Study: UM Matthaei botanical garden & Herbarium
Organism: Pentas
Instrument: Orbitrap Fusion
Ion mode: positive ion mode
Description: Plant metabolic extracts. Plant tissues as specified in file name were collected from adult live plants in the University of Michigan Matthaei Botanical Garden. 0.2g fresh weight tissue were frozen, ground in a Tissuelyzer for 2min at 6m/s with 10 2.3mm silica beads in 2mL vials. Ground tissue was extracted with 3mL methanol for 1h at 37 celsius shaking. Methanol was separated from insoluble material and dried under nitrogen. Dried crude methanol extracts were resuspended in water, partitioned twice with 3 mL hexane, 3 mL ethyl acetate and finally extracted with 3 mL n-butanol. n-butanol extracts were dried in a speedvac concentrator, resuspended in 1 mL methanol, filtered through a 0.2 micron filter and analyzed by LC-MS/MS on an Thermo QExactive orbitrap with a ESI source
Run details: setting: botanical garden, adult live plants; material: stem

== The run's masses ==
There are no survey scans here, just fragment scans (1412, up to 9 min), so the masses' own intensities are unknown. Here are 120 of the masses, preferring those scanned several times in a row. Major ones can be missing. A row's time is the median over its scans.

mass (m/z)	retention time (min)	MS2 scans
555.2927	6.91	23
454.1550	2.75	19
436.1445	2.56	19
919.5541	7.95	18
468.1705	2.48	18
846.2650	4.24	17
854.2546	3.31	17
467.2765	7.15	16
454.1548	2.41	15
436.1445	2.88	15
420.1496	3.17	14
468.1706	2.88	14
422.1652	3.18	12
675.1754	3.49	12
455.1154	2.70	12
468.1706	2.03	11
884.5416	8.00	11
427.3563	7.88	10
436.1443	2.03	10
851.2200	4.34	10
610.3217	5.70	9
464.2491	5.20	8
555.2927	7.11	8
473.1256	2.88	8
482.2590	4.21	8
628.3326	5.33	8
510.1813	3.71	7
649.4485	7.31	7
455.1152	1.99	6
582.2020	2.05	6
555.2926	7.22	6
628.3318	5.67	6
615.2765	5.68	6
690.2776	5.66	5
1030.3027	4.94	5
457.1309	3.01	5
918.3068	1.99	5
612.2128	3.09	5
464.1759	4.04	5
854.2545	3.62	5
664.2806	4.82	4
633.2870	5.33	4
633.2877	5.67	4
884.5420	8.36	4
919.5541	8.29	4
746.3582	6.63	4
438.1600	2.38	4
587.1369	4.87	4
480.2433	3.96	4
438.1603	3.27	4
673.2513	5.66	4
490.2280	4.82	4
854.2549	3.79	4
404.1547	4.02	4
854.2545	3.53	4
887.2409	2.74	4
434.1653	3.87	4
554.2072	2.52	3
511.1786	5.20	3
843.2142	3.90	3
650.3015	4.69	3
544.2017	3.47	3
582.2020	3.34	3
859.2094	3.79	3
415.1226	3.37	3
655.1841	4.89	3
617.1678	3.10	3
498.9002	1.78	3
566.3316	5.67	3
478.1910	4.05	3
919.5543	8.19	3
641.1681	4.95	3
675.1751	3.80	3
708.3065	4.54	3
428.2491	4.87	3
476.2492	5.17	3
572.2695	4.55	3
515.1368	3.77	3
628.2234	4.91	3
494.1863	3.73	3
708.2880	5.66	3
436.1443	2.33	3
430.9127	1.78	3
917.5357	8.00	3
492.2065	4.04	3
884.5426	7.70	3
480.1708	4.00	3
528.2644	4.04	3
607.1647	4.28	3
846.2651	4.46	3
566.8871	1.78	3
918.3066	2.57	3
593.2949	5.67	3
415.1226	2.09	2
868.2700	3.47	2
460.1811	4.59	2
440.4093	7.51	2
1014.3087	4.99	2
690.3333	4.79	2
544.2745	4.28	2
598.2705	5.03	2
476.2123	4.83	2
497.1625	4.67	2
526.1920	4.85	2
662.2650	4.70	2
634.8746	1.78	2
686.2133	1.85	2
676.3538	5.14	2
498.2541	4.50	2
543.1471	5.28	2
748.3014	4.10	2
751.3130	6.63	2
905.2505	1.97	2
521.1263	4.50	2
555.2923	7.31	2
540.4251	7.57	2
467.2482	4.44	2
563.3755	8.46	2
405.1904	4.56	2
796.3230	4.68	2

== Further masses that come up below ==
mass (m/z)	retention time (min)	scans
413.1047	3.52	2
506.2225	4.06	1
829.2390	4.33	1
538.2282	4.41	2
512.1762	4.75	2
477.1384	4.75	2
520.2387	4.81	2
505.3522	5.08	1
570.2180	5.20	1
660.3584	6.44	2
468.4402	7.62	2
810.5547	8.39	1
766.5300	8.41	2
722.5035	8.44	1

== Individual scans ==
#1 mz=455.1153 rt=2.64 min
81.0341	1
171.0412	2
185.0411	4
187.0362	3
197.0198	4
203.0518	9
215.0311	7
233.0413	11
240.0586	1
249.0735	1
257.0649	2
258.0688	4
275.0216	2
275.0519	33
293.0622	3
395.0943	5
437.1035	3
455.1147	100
[M+Na]+ of C18H24O12. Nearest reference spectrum Asperulosidic acid, CC(=O)OCC1=CC(O)C2C(C(=O)O)=COC(OC3OC(CO)C(O)C(O)C3O)C12; the fit is partial, so an isomer is as likely. Class: Prenol lipids.
Fragment ions: 455.1147: precursor | 437.1035: C18H22NaO11+ loss of H2O | 293.0622: C12H14NaO7+ | 275.0519: C12H12NaO6+ | 249.0735: C11H14NaO5+ | 215.0311: C10H8NaO4+ | 203.0518: C6H12NaO6+ | 197.0198: C10H6NaO3+ | 187.0362: C9H8NaO3+ | 185.0411: C6H10NaO5+

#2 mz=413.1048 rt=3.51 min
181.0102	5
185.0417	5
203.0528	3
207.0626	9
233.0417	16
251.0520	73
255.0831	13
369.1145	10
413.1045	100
Putatively Secologanoside 7-methyl ester (C16H22O11, [M+Na]+): C=CC1C(OC2OC(CO)C(O)C(O)C2O)OC=C(C(=O)O)C1CC(=O)O No standard was run, so an isomer is possible. Compound class: Lipids and lipid-like molecules / Prenol lipids.
Fragment ions: 413.1045: precursor | 369.1145: C15H22NaO9+ loss of CO2 | 255.0831: C10H16NaO6+ | 251.0520: C10H12NaO6+ | 233.0417: C10H10NaO5+ | 207.0626: C9H12NaO4+ | 203.0528: C6H12NaO6+ | 185.0417: C6H10NaO5+ | 181.0102: C6H6NaO5+

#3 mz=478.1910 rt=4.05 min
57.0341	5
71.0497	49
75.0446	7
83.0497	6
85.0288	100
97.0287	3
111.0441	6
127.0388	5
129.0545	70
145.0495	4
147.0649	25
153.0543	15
Level 2: C20H28O12 | [M+NH4]+ | COC(=O)c1ccccc1OC1OC(CO)C(O)C(O)C1OC1OC(C)C(O)C(O)C1O Stereochemistry is not determined. (Organic oxygen compounds > Organooxygen compounds).
Fragment ions: 153.0543: C8H9O3+ | 147.0649: C6H11O4+ | 145.0495: C6H9O4+ | 129.0545: C6H9O3+ | 127.0388: C6H7O3+ | 111.0441: C6H7O2+ | 97.0287: C5H5O2+ | 85.0288: C4H5O2+ | 83.0497: C5H7O+ | 75.0446: C3H7O2+ | 71.0497: C4H7O+ | 57.0341: C3H5O+

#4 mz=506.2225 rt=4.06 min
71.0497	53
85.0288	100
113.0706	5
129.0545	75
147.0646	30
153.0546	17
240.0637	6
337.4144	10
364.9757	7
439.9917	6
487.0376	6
[M+NH4]+ of C22H32O12; a weak lead is C=CCc1cc(OC)c(O)c(OC2OC(COC3OC(C)C(O)C(O)C3O)C(O)C(O)C2O)c1 or something close to it. Class: Organooxygen compounds.
Candidates for C22H32O12 [M+NH4]+, with the chance of each: C=CCc1cc(OC)c(O)c(OC2OC(COC3OC(C)C(O)C(O)C3O)C(O)C(O)C2O)c1: 16% | COc1cc(C=CCO)ccc1OC1OC(COC2OC(C)C(O)C(O)C2O)C(O)C(O)C1O: 3% | something else: 81%
Fragment ions: 153.0546: C8H9O3+ | 147.0646: C6H11O4+ | 129.0545: C6H9O3+ | 85.0288: C4H5O2+ | 71.0497: C4H7O+

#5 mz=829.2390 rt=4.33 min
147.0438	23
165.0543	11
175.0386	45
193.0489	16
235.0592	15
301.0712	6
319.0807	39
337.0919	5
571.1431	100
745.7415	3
[M+H]+ of C36H44O22; a weak lead is CC(=O)OCC1=CC(O)C2C(C(=O)OC3C(OC4OC=C5C(=O)OC6C=C(COC(C)=O)C4C56)OC(CO)C(O)C3O)=COC(OC3OC(CO)C(O)C(O)C3O)C12 or something close to it.
Candidates for C36H44O22 [M+H]+, with the chance of each: CC(=O)OCC1=CC(O)C2C(C(=O)OC3C(OC4OC=C5C(=O)OC6C=C(COC(C)=O)C4C56)OC(CO)C(O)C3O)=COC(OC3OC(CO)C(O)C(O)C3O)C12: 34% | CC(=O)OCC1=CC(O)C2C(C(=O)OCC3OC(OC4OC=C5C(=O)OC6C=C(COC(C)=O)C4C56)C(O)C(O)C3O)=COC(OC3OC(CO)C(O)C(O)C3O)C12: 21% | something else: 45%
Fragment ions: 571.1431: C28H27O13+ | 337.0919: C16H17O8+ | 319.0807: C16H15O7+ | 301.0712: C16H13O6+ | 235.0592: C12H11O5+ | 193.0489: C10H9O4+ | 175.0386: C10H7O3+ | 165.0543: C9H9O3+ | 147.0438: C9H7O2+

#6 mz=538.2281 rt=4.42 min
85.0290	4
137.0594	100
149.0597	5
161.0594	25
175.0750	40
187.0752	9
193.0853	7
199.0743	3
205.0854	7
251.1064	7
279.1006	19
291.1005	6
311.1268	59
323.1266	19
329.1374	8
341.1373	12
[M+NH4]+ of C26H32O11; a weak lead is COc1cc(C2Oc3c(OC)cc(C=CCO)cc3C2COC2OC(CO)C(O)C(O)C2O)ccc1O or something close to it. Class: 2-arylbenzofuran flavonoids.
Fragment ions: 341.1373: C20H21O5+ | 329.1374: C19H21O5+ | 311.1268: C19H19O4+ | 291.1005: C19H15O3+ | 279.1006: C18H15O3+ | 251.1064: C17H15O2+ | 205.0854: C12H13O3+ | 193.0853: C11H13O3+ | 187.0752: C12H11O2+ | 175.0750: C11H11O2+ | 161.0594: C10H9O2+ | 149.0597: C9H9O2+ | 137.0594: C8H9O2+

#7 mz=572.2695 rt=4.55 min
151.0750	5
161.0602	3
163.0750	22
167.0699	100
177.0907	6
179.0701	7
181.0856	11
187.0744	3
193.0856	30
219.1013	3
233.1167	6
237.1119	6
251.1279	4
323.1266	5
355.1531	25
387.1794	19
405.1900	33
[M+NH4]+ of C27H38O12; a weak lead is Ssioriside, COc1cc(CC(CO)C(COC2OCC(O)C(O)C2O)Cc2cc(OC)c(O)c(OC)c2)cc(OC)c1O or something close to it. Class: Lignan glycosides.
Fragment ions: 405.1900: C22H29O7+ | 237.1119: C13H17O4+ | 233.1167: C14H17O3+ | 193.0856: C11H13O3+ | 181.0856: C10H13O3+ | 179.0701: C10H11O3+ | 177.0907: C11H13O2+ | 167.0699: C9H11O3+ | 163.0750: C10H11O2+ | 151.0750: C9H11O2+

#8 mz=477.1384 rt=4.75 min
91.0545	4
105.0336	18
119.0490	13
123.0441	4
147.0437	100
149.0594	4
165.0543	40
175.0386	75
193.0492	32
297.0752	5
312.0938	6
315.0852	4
[M+H]+ of C23H24O11; a weak lead is O=C1OC2C=C(COC(=O)c3ccccc3)C3C(OC4OC(CO)C(O)C(O)C4O)OC=C1C23 or something close to it. Class: Prenol lipids.
Candidates, with the chance of each: O=C1OC2C=C(COC(=O)c3ccccc3)C3C(OC4OC(CO)C(O)C(O)C4O)OC=C1C23 as [M+H]+: 35% | O=C(O)C1=COC(OC2OC(CO)C(O)C(O)C2O)C2C(COC(=O)c3ccccc3)=CC(O)C12 as [M+H-H2O]+: 8% | O=C(O)C1=COC(OC2OC(CO)C(O)C(O)C2O)C2C(COC(=O)c3ccccc3)=CCC12O as [M+H-H2O]+: 6% | something else: 51%
Fragment ions: 297.0752: C17H13O5+ | 193.0492: C10H9O4+ | 175.0386: C10H7O3+ | 165.0543: C9H9O3+ | 149.0594: C9H9O2+ | 147.0437: C9H7O2+ | 119.0490: C8H7O+ | 105.0336: C7H5O+ | 91.0545: C7H7+

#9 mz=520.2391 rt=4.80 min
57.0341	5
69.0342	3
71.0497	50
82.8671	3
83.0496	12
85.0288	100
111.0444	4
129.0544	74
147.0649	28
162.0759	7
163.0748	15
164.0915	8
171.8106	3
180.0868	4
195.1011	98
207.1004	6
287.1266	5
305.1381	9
[M+NH4]+ of C23H34O12; a weak lead is C=CCc1cc(OC)c(OC2OC(COC3OC(C)C(O)C(O)C3O)C(O)C(O)C2O)c(OC)c1 or something close to it. Class: Organooxygen compounds.
Candidates for C23H34O12 [M+NH4]+, with the chance of each: C=CCc1cc(OC)c(OC2OC(COC3OC(C)C(O)C(O)C3O)C(O)C(O)C2O)c(OC)c1: 38% | something else: 62%
Fragment ions: 207.1004: C12H15O3+ | 195.1011: C11H15O3+ | 164.0915: C6H14NO4+ | 163.0748: C10H11O2+ | 162.0759: C6H12NO4+ | 147.0649: C6H11O4+ | 129.0544: C6H9O3+ | 111.0444: C6H7O2+ | 85.0288: C4H5O2+ | 83.0496: C5H7O+ | 71.0497: C4H7O+ | 57.0341: C3H5O+

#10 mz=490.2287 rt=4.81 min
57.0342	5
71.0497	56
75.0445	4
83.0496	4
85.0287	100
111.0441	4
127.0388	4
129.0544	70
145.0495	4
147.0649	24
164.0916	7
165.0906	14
[M+NH4]+ of C22H32O11; a weak lead is Eugenol rutinoside, C=CCc1ccc(OC2OC(COC3OC(C)C(O)C(O)C3O)C(O)C(O)C2O)c(OC)c1 or something close to it.
Candidates for C22H32O11 [M+NH4]+, with the chance of each: Eugenol rutinoside, C=CCc1ccc(OC2OC(COC3OC(C)C(O)C(O)C3O)C(O)C(O)C2O)c(OC)c1: 35% | something else: 65%
Fragment ions: 165.0906: C10H13O2+ | 164.0916: C6H14NO4+ | 147.0649: C6H11O4+ | 129.0544: C6H9O3+ | 85.0287: C4H5O2+ | 83.0496: C5H7O+ | 75.0445: C3H7O2+ | 71.0497: C4H7O+ | 57.0342: C3H5O+

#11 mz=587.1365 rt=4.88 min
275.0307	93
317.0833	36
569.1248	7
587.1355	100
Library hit: lucidin 3-O-beta-primveroside; C26H28O14; [M+Na]+; O=C1c2ccccc2C(=O)c2c1cc(OC1OC(COC3OCC(O)C(O)C3O)C(O)C(O)C1O)c(CO)c2O. Regioisomers cannot be ruled out by MS2.
Fragment ions: 587.1355: precursor | 569.1248: C26H26NaO13+ loss of H2O | 317.0833: C11H18NaO9+ | 275.0307: C15H8NaO4+

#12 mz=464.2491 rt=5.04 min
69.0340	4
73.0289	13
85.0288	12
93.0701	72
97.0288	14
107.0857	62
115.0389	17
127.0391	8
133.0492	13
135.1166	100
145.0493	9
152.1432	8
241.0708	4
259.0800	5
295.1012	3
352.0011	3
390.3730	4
Tentative: [(1S,5R)-6,6-Dimethylbicyclo[3.1.1]hept-2-en-2-yl]methyl 6-O-alpha-L-arabinopyranosyl-beta-D-glucopyranoside (C21H34O10, [M+NH4]+), C1(COC2OCC(O)C(O)C2O)OC(OCC2=CCC3CC2C3(C)C)C(O)C(O)C1O, or a close isomer. Could also be CC1(C)C2CC=C(COC3OC(COC4OCC(O)(CO)C4O)C(O)C(O)C3O)C1C2. Class: Prenol lipids.
Fragment ions: 295.1012: C11H19O9+ | 259.0800: C11H15O7+ | 241.0708: C11H13O6+ | 145.0493: C6H9O4+ | 135.1166: C10H15+ | 133.0492: C5H9O4+ | 127.0391: C6H7O3+ | 115.0389: C5H7O3+ | 107.0857: C8H11+ | 97.0288: C5H5O2+ | 93.0701: C7H9+ | 85.0288: C4H5O2+ | 73.0289: C3H5O2+ | 69.0340: C4H5O+

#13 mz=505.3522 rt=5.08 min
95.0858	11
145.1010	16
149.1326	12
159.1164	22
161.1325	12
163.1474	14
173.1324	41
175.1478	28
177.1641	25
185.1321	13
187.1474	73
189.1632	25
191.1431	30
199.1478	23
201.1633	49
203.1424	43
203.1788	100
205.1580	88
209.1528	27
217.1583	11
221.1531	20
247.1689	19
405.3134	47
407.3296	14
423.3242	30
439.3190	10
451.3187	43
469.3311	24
[M+H]+ of C30H48O6; a weak lead is Arjungenin, CC1(C)CCC2(C(=O)O)CCC3(C)C(=CCC4C5(C)CC(O)C(O)C(C)(CO)C5CCC43C)C2C1O or something close to it.
Fragment ions: 469.3311: C30H45O4+ loss of 2 H2O | 451.3187: C30H43O3+ loss of 3 H2O | 439.3190: C29H43O3+ | 423.3242: C29H43O2+ | 407.3296: C29H43O+ | 405.3134: C29H41O+ | 247.1689: C16H23O2+ | 221.1531: C14H21O2+ | 217.1583: C15H21O+ | 209.1528: C13H21O2+ | 205.1580: C14H21O+ | 203.1788: C15H23+ | 203.1424: C14H19O+ | 201.1633: C15H21+ | 199.1478: C15H19+ | 191.1431: C13H19O+ | 189.1632: C14H21+ | 187.1474: C14H19+ | 185.1321: C14H17+ | 177.1641: C13H21+ | 175.1478: C13H19+ | 173.1324: C13H17+ | 163.1474: C12H19+ | 161.1325: C12H17+ | 159.1164: C12H15+ | 149.1326: C11H17+ | 145.1010: C11H13+ | 95.0858: C7H11+

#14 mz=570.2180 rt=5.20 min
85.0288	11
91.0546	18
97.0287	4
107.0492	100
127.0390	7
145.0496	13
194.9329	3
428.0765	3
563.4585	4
[M+NH4]+ of C26H32O13; a weak lead is O=C(OCc1ccccc1)c1ccccc1OC1OC(COC2OC(CO)C(O)C(O)C2O)C(O)C(O)C1O or something close to it.
Candidates for C26H32O13 [M+NH4]+, with the chance of each: O=C(OCc1ccccc1)c1ccccc1OC1OC(COC2OC(CO)C(O)C(O)C2O)C(O)C(O)C1O: 17% | something else: 83%
Fragment ions: 145.0496: C6H9O4+ | 127.0390: C6H7O3+ | 107.0492: C7H7O+ | 97.0287: C5H5O2+ | 91.0546: C7H7+ | 85.0288: C4H5O2+

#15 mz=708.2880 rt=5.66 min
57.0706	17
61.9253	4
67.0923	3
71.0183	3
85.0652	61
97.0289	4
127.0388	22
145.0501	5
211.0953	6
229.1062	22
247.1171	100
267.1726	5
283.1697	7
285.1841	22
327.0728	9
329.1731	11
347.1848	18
[M+NH4]+ of C31H46O15S; a weak lead is C=C1C2CCC3C4(C)CC(OC5OC(CO)C(O)C(OS(=O)(=O)O)C5OC(=O)CC(C)C)CC(C(=O)O)(C(=O)O)C4CCC3(C2)C1O or something close to it. Class: Prenol lipids.
Candidates for C31H46O15S [M+NH4]+, with the chance of each: C=C1C2CCC3C4(C)CC(OC5OC(CO)C(O)C(OS(=O)(=O)O)C5OC(=O)CC(C)C)CC(C(=O)O)(C(=O)O)C4CCC3(C2)C1O: 12% | something else: 88%
Fragment ions: 347.1848: C20H27O5+ | 329.1731: C20H25O4+ | 327.0728: C11H19O9S+ | 285.1841: C19H25O2+ | 283.1697: C19H23O2+ | 247.1171: C11H19O6+ | 229.1062: C11H17O5+ | 211.0953: C11H15O4+ | 145.0501: C6H9O4+ | 127.0388: C6H7O3+ | 97.0289: C5H5O2+ | 85.0652: C5H9O+ | 57.0706: C4H9+

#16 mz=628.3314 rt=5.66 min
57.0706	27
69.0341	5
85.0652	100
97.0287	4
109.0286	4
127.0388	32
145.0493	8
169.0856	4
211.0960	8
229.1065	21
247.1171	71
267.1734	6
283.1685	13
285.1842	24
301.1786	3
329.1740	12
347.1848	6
[M+NH4]+ of C31H46O12; a weak lead is 3',4'-Didesulfo-4-carboxyatractyloside, C=C1C2CCC3C4(C)CC(OC5OC(CO)C(O)C(O)C5OC(=O)CC(C)C)CC(C(=O)O)(C(=O)O)C4CCC3(C2)C1O or something close to it. Class: Prenol lipids.
Fragment ions: 347.1848: C20H27O5+ | 329.1740: C20H25O4+ | 285.1842: C19H25O2+ | 283.1685: C19H23O2+ | 267.1734: C19H23O+ | 247.1171: C11H19O6+ | 229.1065: C11H17O5+ | 211.0960: C11H15O4+ | 169.0856: C9H13O3+ | 145.0493: C6H9O4+ | 127.0388: C6H7O3+ | 97.0287: C5H5O2+ | 85.0652: C5H9O+ | 69.0341: C4H5O+ | 57.0706: C4H9+

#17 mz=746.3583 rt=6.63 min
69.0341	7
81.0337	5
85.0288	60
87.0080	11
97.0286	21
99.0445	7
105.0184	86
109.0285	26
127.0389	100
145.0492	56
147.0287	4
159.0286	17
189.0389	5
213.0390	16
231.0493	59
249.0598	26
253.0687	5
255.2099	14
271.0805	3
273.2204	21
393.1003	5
[M+NH4]+ of C35H52O16; a weak lead is C=C1CC23CCC4C(C)(C(=O)OC5OC(COC(=O)CC(=O)O)C(O)C(O)C5O)CCCC4(C)C2CCC1(OC1OC(CO)C(O)C(O)C1O)C3 or something close to it.
Candidates for C35H52O16 [M+NH4]+, with the chance of each: C=C1CC23CCC4C(C)(C(=O)OC5OC(COC(=O)CC(=O)O)C(O)C(O)C5O)CCCC4(C)C2CCC1(OC1OC(CO)C(O)C(O)C1O)C3: 42% | something else: 58%
Fragment ions: 273.2204: C19H29O+ | 255.2099: C19H27+ | 249.0598: C9H13O8+ | 231.0493: C9H11O7+ | 213.0390: C9H9O6+ | 189.0389: C7H9O6+ | 159.0286: C6H7O5+ | 147.0287: C5H7O5+ | 145.0492: C6H9O4+ | 127.0389: C6H7O3+ | 109.0285: C6H5O2+ | 105.0184: C3H5O4+ | 99.0445: C5H7O2+ | 97.0286: C5H5O2+ | 87.0080: C3H3O3+ | 85.0288: C4H5O2+ | 81.0337: C5H5O+ | 69.0341: C4H5O+

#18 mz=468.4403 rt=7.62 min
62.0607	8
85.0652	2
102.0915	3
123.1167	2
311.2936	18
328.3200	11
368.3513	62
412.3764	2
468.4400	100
[M+H]+ of C29H57NO3; probably CCCCCCCCCCCCCCCCCC(=O)OCCN1C(C)(C)CC(O)CC1(C)C or a near isomer. Class: Fatty Acyls.
Fragment ions: 468.4400: precursor | 368.3513: C23H46NO2+ | 328.3200: C20H42NO2+ | 311.2936: C20H39O2+ | 102.0915: C5H12NO+ | 62.0607: C2H8NO+

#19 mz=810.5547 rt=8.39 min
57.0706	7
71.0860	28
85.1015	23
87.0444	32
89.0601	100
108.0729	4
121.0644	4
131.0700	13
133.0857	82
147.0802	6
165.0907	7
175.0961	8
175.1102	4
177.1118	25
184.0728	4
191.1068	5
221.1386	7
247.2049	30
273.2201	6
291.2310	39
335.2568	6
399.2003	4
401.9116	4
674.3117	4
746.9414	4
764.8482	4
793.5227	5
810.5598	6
[M+NH4]+ of C41H76O14; a weak lead is CCCCCCCCCc1ccc(OCCOCCOCCOCCOCCOCCOCCOCCOCCOCCOCCOCCOCCO)cc1 or something close to it.
Candidates for C41H76O14 [M+NH4]+, with the chance of each: CCCCCCCCCc1ccc(OCCOCCOCCOCCOCCOCCOCCOCCOCCOCCOCCOCCOCCO)cc1: 23% | CCCCCCC(C)(C)c1ccc(OCCOCCOCCOCCOCCOCCOCCOCCOCCOCCOCCOCCOCCO)cc1: 5% | CCC(C)CCC(CC)c1ccc(OCCOCCOCCOCCOCCOCCOCCOCCOCCOCCOCCOCCOCCO)cc1: 5% | CCCCCC(C)(CC)c1ccc(OCCOCCOCCOCCOCCOCCOCCOCCOCCOCCOCCOCCOCCO)cc1: 3% | something else: 64%
Fragment ions: 810.5598: precursor | 335.2568: C21H35O3+ | 291.2310: C19H31O2+ | 273.2201: C19H29O+ | 247.2049: C17H27O+ | 221.1386: C10H21O5+ | 191.1068: C12H15O2+ | 177.1118: C8H17O4+ | 175.0961: C8H15O4+ | 165.0907: C10H13O2+ | 147.0802: C10H11O+ | 133.0857: C6H13O3+ | 131.0700: C6H11O3+ | 121.0644: C8H9O+ | 89.0601: C4H9O2+ | 87.0444: C4H7O2+ | 85.1015: C6H13+ | 71.0860: C5H11+ | 57.0706: C4H9+

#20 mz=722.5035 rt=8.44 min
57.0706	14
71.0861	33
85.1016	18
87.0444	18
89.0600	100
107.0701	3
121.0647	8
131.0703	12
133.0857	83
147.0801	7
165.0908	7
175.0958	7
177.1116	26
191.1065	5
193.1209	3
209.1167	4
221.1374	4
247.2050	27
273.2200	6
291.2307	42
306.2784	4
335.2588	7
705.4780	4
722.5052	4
[M+NH4]+ of C37H68O12; a weak lead is CCCCCCCCCc1ccc(OCCOCCOCCOCCOCCOCCOCCOCCOCCOCCOCCO)cc1 or something close to it. Class: Phenol ethers.
Candidates for C37H68O12 [M+NH4]+, with the chance of each: CCCCCCCCCc1ccc(OCCOCCOCCOCCOCCOCCOCCOCCOCCOCCOCCO)cc1: 37% | CCCCCCC(C)(C)c1ccc(OCCOCCOCCOCCOCCOCCOCCOCCOCCOCCOCCO)cc1: 11% | CCC(C)CCC(CC)c1ccc(OCCOCCOCCOCCOCCOCCOCCOCCOCCOCCOCCO)cc1: 6% | something else: 46%
Fragment ions: 722.5052: precursor | 335.2588: C21H35O3+ | 306.2784: C20H36NO+ | 291.2307: C19H31O2+ | 273.2200: C19H29O+ | 247.2050: C17H27O+ | 221.1374: C10H21O5+ | 191.1065: C12H15O2+ | 177.1116: C8H17O4+ | 175.0958: C8H15O4+ | 165.0908: C10H13O2+ | 147.0801: C10H11O+ | 133.0857: C6H13O3+ | 131.0703: C6H11O3+ | 121.0647: C8H9O+ | 89.0600: C4H9O2+ | 87.0444: C4H7O2+ | 85.1016: C6H13+ | 71.0861: C5H11+ | 57.0706: C4H9+

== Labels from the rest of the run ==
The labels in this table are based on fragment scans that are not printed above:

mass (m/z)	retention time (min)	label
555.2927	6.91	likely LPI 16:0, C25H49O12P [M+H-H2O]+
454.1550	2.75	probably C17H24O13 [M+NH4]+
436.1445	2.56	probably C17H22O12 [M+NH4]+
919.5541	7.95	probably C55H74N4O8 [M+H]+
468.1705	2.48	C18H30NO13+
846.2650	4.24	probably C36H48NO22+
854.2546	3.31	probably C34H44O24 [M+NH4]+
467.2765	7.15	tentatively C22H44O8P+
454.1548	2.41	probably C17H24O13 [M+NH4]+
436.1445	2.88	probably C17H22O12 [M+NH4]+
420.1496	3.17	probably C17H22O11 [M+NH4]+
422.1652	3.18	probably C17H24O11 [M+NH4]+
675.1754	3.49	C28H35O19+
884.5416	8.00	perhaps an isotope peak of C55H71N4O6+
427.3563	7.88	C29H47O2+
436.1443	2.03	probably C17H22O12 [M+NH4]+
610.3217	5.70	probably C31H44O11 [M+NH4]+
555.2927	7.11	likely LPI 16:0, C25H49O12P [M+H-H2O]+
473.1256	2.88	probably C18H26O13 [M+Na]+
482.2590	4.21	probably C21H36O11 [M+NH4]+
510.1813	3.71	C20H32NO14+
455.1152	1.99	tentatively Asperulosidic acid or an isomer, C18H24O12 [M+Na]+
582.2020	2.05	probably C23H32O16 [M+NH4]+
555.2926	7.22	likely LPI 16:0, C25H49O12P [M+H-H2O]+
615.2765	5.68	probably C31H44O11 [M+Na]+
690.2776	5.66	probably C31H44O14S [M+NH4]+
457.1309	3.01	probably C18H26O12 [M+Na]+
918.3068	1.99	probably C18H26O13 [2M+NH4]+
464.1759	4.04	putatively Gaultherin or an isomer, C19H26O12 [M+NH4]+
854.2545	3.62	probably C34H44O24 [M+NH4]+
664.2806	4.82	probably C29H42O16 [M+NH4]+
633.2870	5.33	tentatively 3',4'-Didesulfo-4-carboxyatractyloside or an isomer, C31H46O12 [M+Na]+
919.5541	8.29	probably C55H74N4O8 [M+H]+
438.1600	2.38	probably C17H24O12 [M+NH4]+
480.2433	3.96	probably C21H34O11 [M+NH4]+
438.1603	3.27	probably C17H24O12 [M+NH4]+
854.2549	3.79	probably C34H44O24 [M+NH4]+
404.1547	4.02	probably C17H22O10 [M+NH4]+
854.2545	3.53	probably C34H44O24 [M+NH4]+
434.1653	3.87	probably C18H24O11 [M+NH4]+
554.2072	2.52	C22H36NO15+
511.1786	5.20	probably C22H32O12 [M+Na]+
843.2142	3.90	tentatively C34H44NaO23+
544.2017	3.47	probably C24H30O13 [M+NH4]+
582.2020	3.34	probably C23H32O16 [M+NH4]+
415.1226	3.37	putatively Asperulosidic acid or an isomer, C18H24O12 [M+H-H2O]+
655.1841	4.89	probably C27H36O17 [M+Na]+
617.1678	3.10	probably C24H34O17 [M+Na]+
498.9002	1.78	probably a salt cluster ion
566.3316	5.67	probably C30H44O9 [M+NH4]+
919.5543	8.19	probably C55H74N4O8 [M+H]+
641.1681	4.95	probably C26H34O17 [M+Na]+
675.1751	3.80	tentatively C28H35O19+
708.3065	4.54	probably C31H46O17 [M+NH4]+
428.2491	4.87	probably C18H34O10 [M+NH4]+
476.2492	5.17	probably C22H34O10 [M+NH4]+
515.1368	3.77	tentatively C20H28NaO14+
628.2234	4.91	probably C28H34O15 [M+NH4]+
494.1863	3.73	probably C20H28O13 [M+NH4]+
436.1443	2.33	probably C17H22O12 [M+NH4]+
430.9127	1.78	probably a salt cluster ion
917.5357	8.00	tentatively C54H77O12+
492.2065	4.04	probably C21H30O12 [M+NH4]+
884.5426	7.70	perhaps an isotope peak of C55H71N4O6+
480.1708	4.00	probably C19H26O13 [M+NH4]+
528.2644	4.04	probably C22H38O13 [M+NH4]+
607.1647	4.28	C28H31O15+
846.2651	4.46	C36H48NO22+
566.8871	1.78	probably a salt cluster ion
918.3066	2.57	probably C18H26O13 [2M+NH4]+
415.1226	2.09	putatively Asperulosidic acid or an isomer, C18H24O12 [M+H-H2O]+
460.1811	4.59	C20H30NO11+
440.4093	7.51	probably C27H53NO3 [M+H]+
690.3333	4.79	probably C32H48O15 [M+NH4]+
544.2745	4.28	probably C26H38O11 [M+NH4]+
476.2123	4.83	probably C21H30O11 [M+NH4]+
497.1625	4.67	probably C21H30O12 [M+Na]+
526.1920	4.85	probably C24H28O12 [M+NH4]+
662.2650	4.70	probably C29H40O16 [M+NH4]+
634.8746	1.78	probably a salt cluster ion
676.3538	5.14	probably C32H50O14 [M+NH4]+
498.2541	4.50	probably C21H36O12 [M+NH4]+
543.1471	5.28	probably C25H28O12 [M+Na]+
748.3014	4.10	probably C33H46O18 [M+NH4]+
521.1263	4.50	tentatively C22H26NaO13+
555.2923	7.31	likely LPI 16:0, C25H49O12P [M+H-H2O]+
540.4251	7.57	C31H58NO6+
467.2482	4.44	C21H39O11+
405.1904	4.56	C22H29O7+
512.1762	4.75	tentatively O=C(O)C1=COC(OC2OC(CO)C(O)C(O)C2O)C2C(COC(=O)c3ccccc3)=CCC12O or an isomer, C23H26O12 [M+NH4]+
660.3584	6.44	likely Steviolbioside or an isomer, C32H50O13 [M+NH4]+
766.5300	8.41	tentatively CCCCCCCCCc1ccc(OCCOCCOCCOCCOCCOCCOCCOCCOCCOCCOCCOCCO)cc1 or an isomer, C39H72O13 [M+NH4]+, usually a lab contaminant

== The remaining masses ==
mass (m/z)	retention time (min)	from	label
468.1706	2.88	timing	probably [M+NH4]+ of the molecule that gives 473.1256 (C18H26O13)
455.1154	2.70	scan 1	tentatively Asperulosidic acid or an isomer, C18H24O12 [M+Na]+
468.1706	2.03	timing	probably [M+NH4]+ of the molecule that gives 918.3068 (C18H26O13)
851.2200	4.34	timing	probably [M+Na]+ of the molecule that gives 829.2390 (C36H44O22)
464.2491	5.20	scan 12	tentatively [(1S,5R)-6,6-Dimethylbicyclo[3.1.1]hept-2-en-2-yl]methyl 6-O-alpha-L-arabinopyranosyl-beta-D-glucopyranoside or an isomer, C21H34O10 [M+NH4]+
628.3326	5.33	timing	probably [M+NH4]+ of the molecule that gives 633.2870 (tentatively 3',4'-Didesulfo-4-carboxyatractyloside or an isomer)
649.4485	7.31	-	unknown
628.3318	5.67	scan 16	tentatively 3',4'-Didesulfo-4-carboxyatractyloside or an isomer, C31H46O12 [M+NH4]+
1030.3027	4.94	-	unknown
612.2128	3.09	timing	probably [M+NH4]+ of the molecule that gives 617.1678 (C24H34O17)
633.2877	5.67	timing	probably [M+Na]+ of the molecule that gives 628.3318 (tentatively 3',4'-Didesulfo-4-carboxyatractyloside or an isomer)
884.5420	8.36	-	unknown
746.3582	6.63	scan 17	tentatively C=C1CC23CCC4C(C)(C(=O)OC5OC(COC(=O)CC(=O)O)C(O)C(O)C5O)CCCC4(C)C2CCC1(OC1OC(CO)C(O)C(O)C1O)C3 or an isomer, C35H52O16 [M+NH4]+
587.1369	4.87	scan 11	putatively lucidin 3-O-beta-primveroside or an isomer, C26H28O14 [M+Na]+
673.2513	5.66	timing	probably [M+H-H2O]+ of the molecule that gives 708.2880 (C31H46O15S)
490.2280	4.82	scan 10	tentatively Eugenol rutinoside or an isomer, C22H32O11 [M+NH4]+
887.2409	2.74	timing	probably [2M+Na]+ of the molecule that gives 455.1154 (tentatively Asperulosidic acid or an isomer)
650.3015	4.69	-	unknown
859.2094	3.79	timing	probably [M+Na]+ of the molecule that gives 854.2549 (C34H44O24)
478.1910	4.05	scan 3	putatively COC(=O)c1ccccc1OC1OC(CO)C(O)C(O)C1OC1OC(C)C(O)C(O)C1O or an isomer, C20H28O12 [M+NH4]+
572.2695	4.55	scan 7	tentatively Ssioriside or an isomer, C27H38O12 [M+NH4]+
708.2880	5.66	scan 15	tentatively C=C1C2CCC3C4(C)CC(OC5OC(CO)C(O)C(OS(=O)(=O)O)C5OC(=O)CC(C)C)CC(C(=O)O)(C(=O)O)C4CCC3(C2)C1O or an isomer, C31H46O15S [M+NH4]+
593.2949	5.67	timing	probably [M+H-H2O]+ of the molecule that gives 628.3318 (tentatively 3',4'-Didesulfo-4-carboxyatractyloside or an isomer)
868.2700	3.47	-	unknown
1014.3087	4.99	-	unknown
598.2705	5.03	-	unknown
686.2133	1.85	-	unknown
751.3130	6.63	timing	probably [M+Na]+ of the molecule that gives 746.3582 (C35H52O16)
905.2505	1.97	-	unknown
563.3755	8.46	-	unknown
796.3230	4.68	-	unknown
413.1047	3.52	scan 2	putatively Secologanoside 7-methyl ester or an isomer, C16H22O11 [M+Na]+
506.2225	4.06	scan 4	tentatively C=CCc1cc(OC)c(O)c(OC2OC(COC3OC(C)C(O)C(O)C3O)C(O)C(O)C2O)c1 or an isomer, C22H32O12 [M+NH4]+
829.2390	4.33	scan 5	tentatively CC(=O)OCC1=CC(O)C2C(C(=O)OC3C(OC4OC=C5C(=O)OC6C=C(COC(C)=O)C4C56)OC(CO)C(O)C3O)=COC(OC3OC(CO)C(O)C(O)C3O)C12 or an isomer, C36H44O22 [M+H]+
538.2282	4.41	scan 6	tentatively COc1cc(C2Oc3c(OC)cc(C=CCO)cc3C2COC2OC(CO)C(O)C(O)C2O)ccc1O or an isomer, C26H32O11 [M+NH4]+
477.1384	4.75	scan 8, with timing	tentatively O=C1OC2C=C(COC(=O)c3ccccc3)C3C(OC4OC(CO)C(O)C(O)C4O)OC=C1C23 or an isomer, C23H24O11 [M+H]+, though it may just be [M+H-H2O]+ of the molecule that gives 512.1762 (C23H26O12)
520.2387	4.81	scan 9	tentatively C=CCc1cc(OC)c(OC2OC(COC3OC(C)C(O)C(O)C3O)C(O)C(O)C2O)c(OC)c1 or an isomer, C23H34O12 [M+NH4]+
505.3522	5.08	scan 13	tentatively Arjungenin or an isomer, C30H48O6 [M+H]+
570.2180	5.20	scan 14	tentatively O=C(OCc1ccccc1)c1ccccc1OC1OC(COC2OC(CO)C(O)C(O)C2O)C(O)C(O)C1O or an isomer, C26H32O13 [M+NH4]+
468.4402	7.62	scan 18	likely CCCCCCCCCCCCCCCCCC(=O)OCCN1C(C)(C)CC(O)CC1(C)C or an isomer, C29H57NO3 [M+H]+, usually a lab contaminant
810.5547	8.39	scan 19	tentatively CCCCCCCCCc1ccc(OCCOCCOCCOCCOCCOCCOCCOCCOCCOCCOCCOCCOCCO)cc1 or an isomer, C41H76O14 [M+NH4]+, usually a lab contaminant
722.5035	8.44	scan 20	tentatively CCCCCCCCCc1ccc(OCCOCCOCCOCCOCCOCCOCCOCCOCCOCCOCCO)cc1 or an isomer, C37H68O12 [M+NH4]+, usually a lab contaminant

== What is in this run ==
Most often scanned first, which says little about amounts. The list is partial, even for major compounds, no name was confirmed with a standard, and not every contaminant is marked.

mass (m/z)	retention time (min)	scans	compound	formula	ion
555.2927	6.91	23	likely LPI 16:0	C25H49O12P	[M+H-H2O]+
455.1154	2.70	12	tentatively Asperulosidic acid or an isomer	C18H24O12	[M+Na]+
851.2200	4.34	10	tentatively CC(=O)OCC1=CC(O)C2C(C(=O)OC3C(OC4OC=C5C(=O)OC6C=C(COC(C)=O)C4C56)OC(CO)C(O)C3O)=COC(OC3OC(CO)C(O)C(O)C3O)C12 or an isomer	C36H44O22	probably [M+Na]+
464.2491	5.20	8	tentatively [(1S,5R)-6,6-Dimethylbicyclo[3.1.1]hept-2-en-2-yl]methyl 6-O-alpha-L-arabinopyranosyl-beta-D-glucopyranoside or an isomer	C21H34O10	[M+NH4]+
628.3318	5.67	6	tentatively 3',4'-Didesulfo-4-carboxyatractyloside or an isomer	C31H46O12	[M+NH4]+
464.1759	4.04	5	putatively Gaultherin or an isomer	C19H26O12	[M+NH4]+
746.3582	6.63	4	tentatively C=C1CC23CCC4C(C)(C(=O)OC5OC(COC(=O)CC(=O)O)C(O)C(O)C5O)CCCC4(C)C2CCC1(OC1OC(CO)C(O)C(O)C1O)C3 or an isomer	C35H52O16	[M+NH4]+
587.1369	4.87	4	putatively lucidin 3-O-beta-primveroside or an isomer	C26H28O14	[M+Na]+
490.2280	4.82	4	tentatively Eugenol rutinoside or an isomer	C22H32O11	[M+NH4]+
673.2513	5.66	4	tentatively C=C1C2CCC3C4(C)CC(OC5OC(CO)C(O)C(OS(=O)(=O)O)C5OC(=O)CC(C)C)CC(C(=O)O)(C(=O)O)C4CCC3(C2)C1O or an isomer	C31H46O15S	probably [M+H-H2O]+
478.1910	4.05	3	putatively COC(=O)c1ccccc1OC1OC(CO)C(O)C(O)C1OC1OC(C)C(O)C(O)C1O or an isomer	C20H28O12	[M+NH4]+
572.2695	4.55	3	tentatively Ssioriside or an isomer	C27H38O12	[M+NH4]+
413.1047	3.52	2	putatively Secologanoside 7-methyl ester or an isomer	C16H22O11	[M+Na]+
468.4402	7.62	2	likely CCCCCCCCCCCCCCCCCC(=O)OCCN1C(C)(C)CC(O)CC1(C)C or an isomer, usually a lab contaminant	C29H57NO3	[M+H]+
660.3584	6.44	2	likely Steviolbioside or an isomer	C32H50O13	[M+NH4]+
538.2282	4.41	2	tentatively COc1cc(C2Oc3c(OC)cc(C=CCO)cc3C2COC2OC(CO)C(O)C(O)C2O)ccc1O or an isomer	C26H32O11	[M+NH4]+
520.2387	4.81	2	tentatively C=CCc1cc(OC)c(OC2OC(COC3OC(C)C(O)C(O)C3O)C(O)C(O)C2O)c(OC)c1 or an isomer	C23H34O12	[M+NH4]+
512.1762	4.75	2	tentatively O=C(O)C1=COC(OC2OC(CO)C(O)C(O)C2O)C2C(COC(=O)c3ccccc3)=CCC12O or an isomer	C23H26O12	[M+NH4]+
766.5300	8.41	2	tentatively CCCCCCCCCc1ccc(OCCOCCOCCOCCOCCOCCOCCOCCOCCOCCOCCOCCO)cc1 or an isomer, usually a lab contaminant	C39H72O13	[M+NH4]+
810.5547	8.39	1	tentatively CCCCCCCCCc1ccc(OCCOCCOCCOCCOCCOCCOCCOCCOCCOCCOCCOCCOCCO)cc1 or an isomer, usually a lab contaminant	C41H76O14	[M+NH4]+
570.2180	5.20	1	tentatively O=C(OCc1ccccc1)c1ccccc1OC1OC(COC2OC(CO)C(O)C(O)C2O)C(O)C(O)C1O or an isomer	C26H32O13	[M+NH4]+
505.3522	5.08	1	tentatively Arjungenin or an isomer	C30H48O6	[M+H]+
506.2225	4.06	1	tentatively C=CCc1cc(OC)c(O)c(OC2OC(COC3OC(C)C(O)C(O)C3O)C(O)C(O)C2O)c1 or an isomer	C22H32O12	[M+NH4]+
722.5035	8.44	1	tentatively CCCCCCCCCc1ccc(OCCOCCOCCOCCOCCOCCOCCOCCOCCOCCOCCO)cc1 or an isomer, usually a lab contaminant	C37H68O12	[M+NH4]+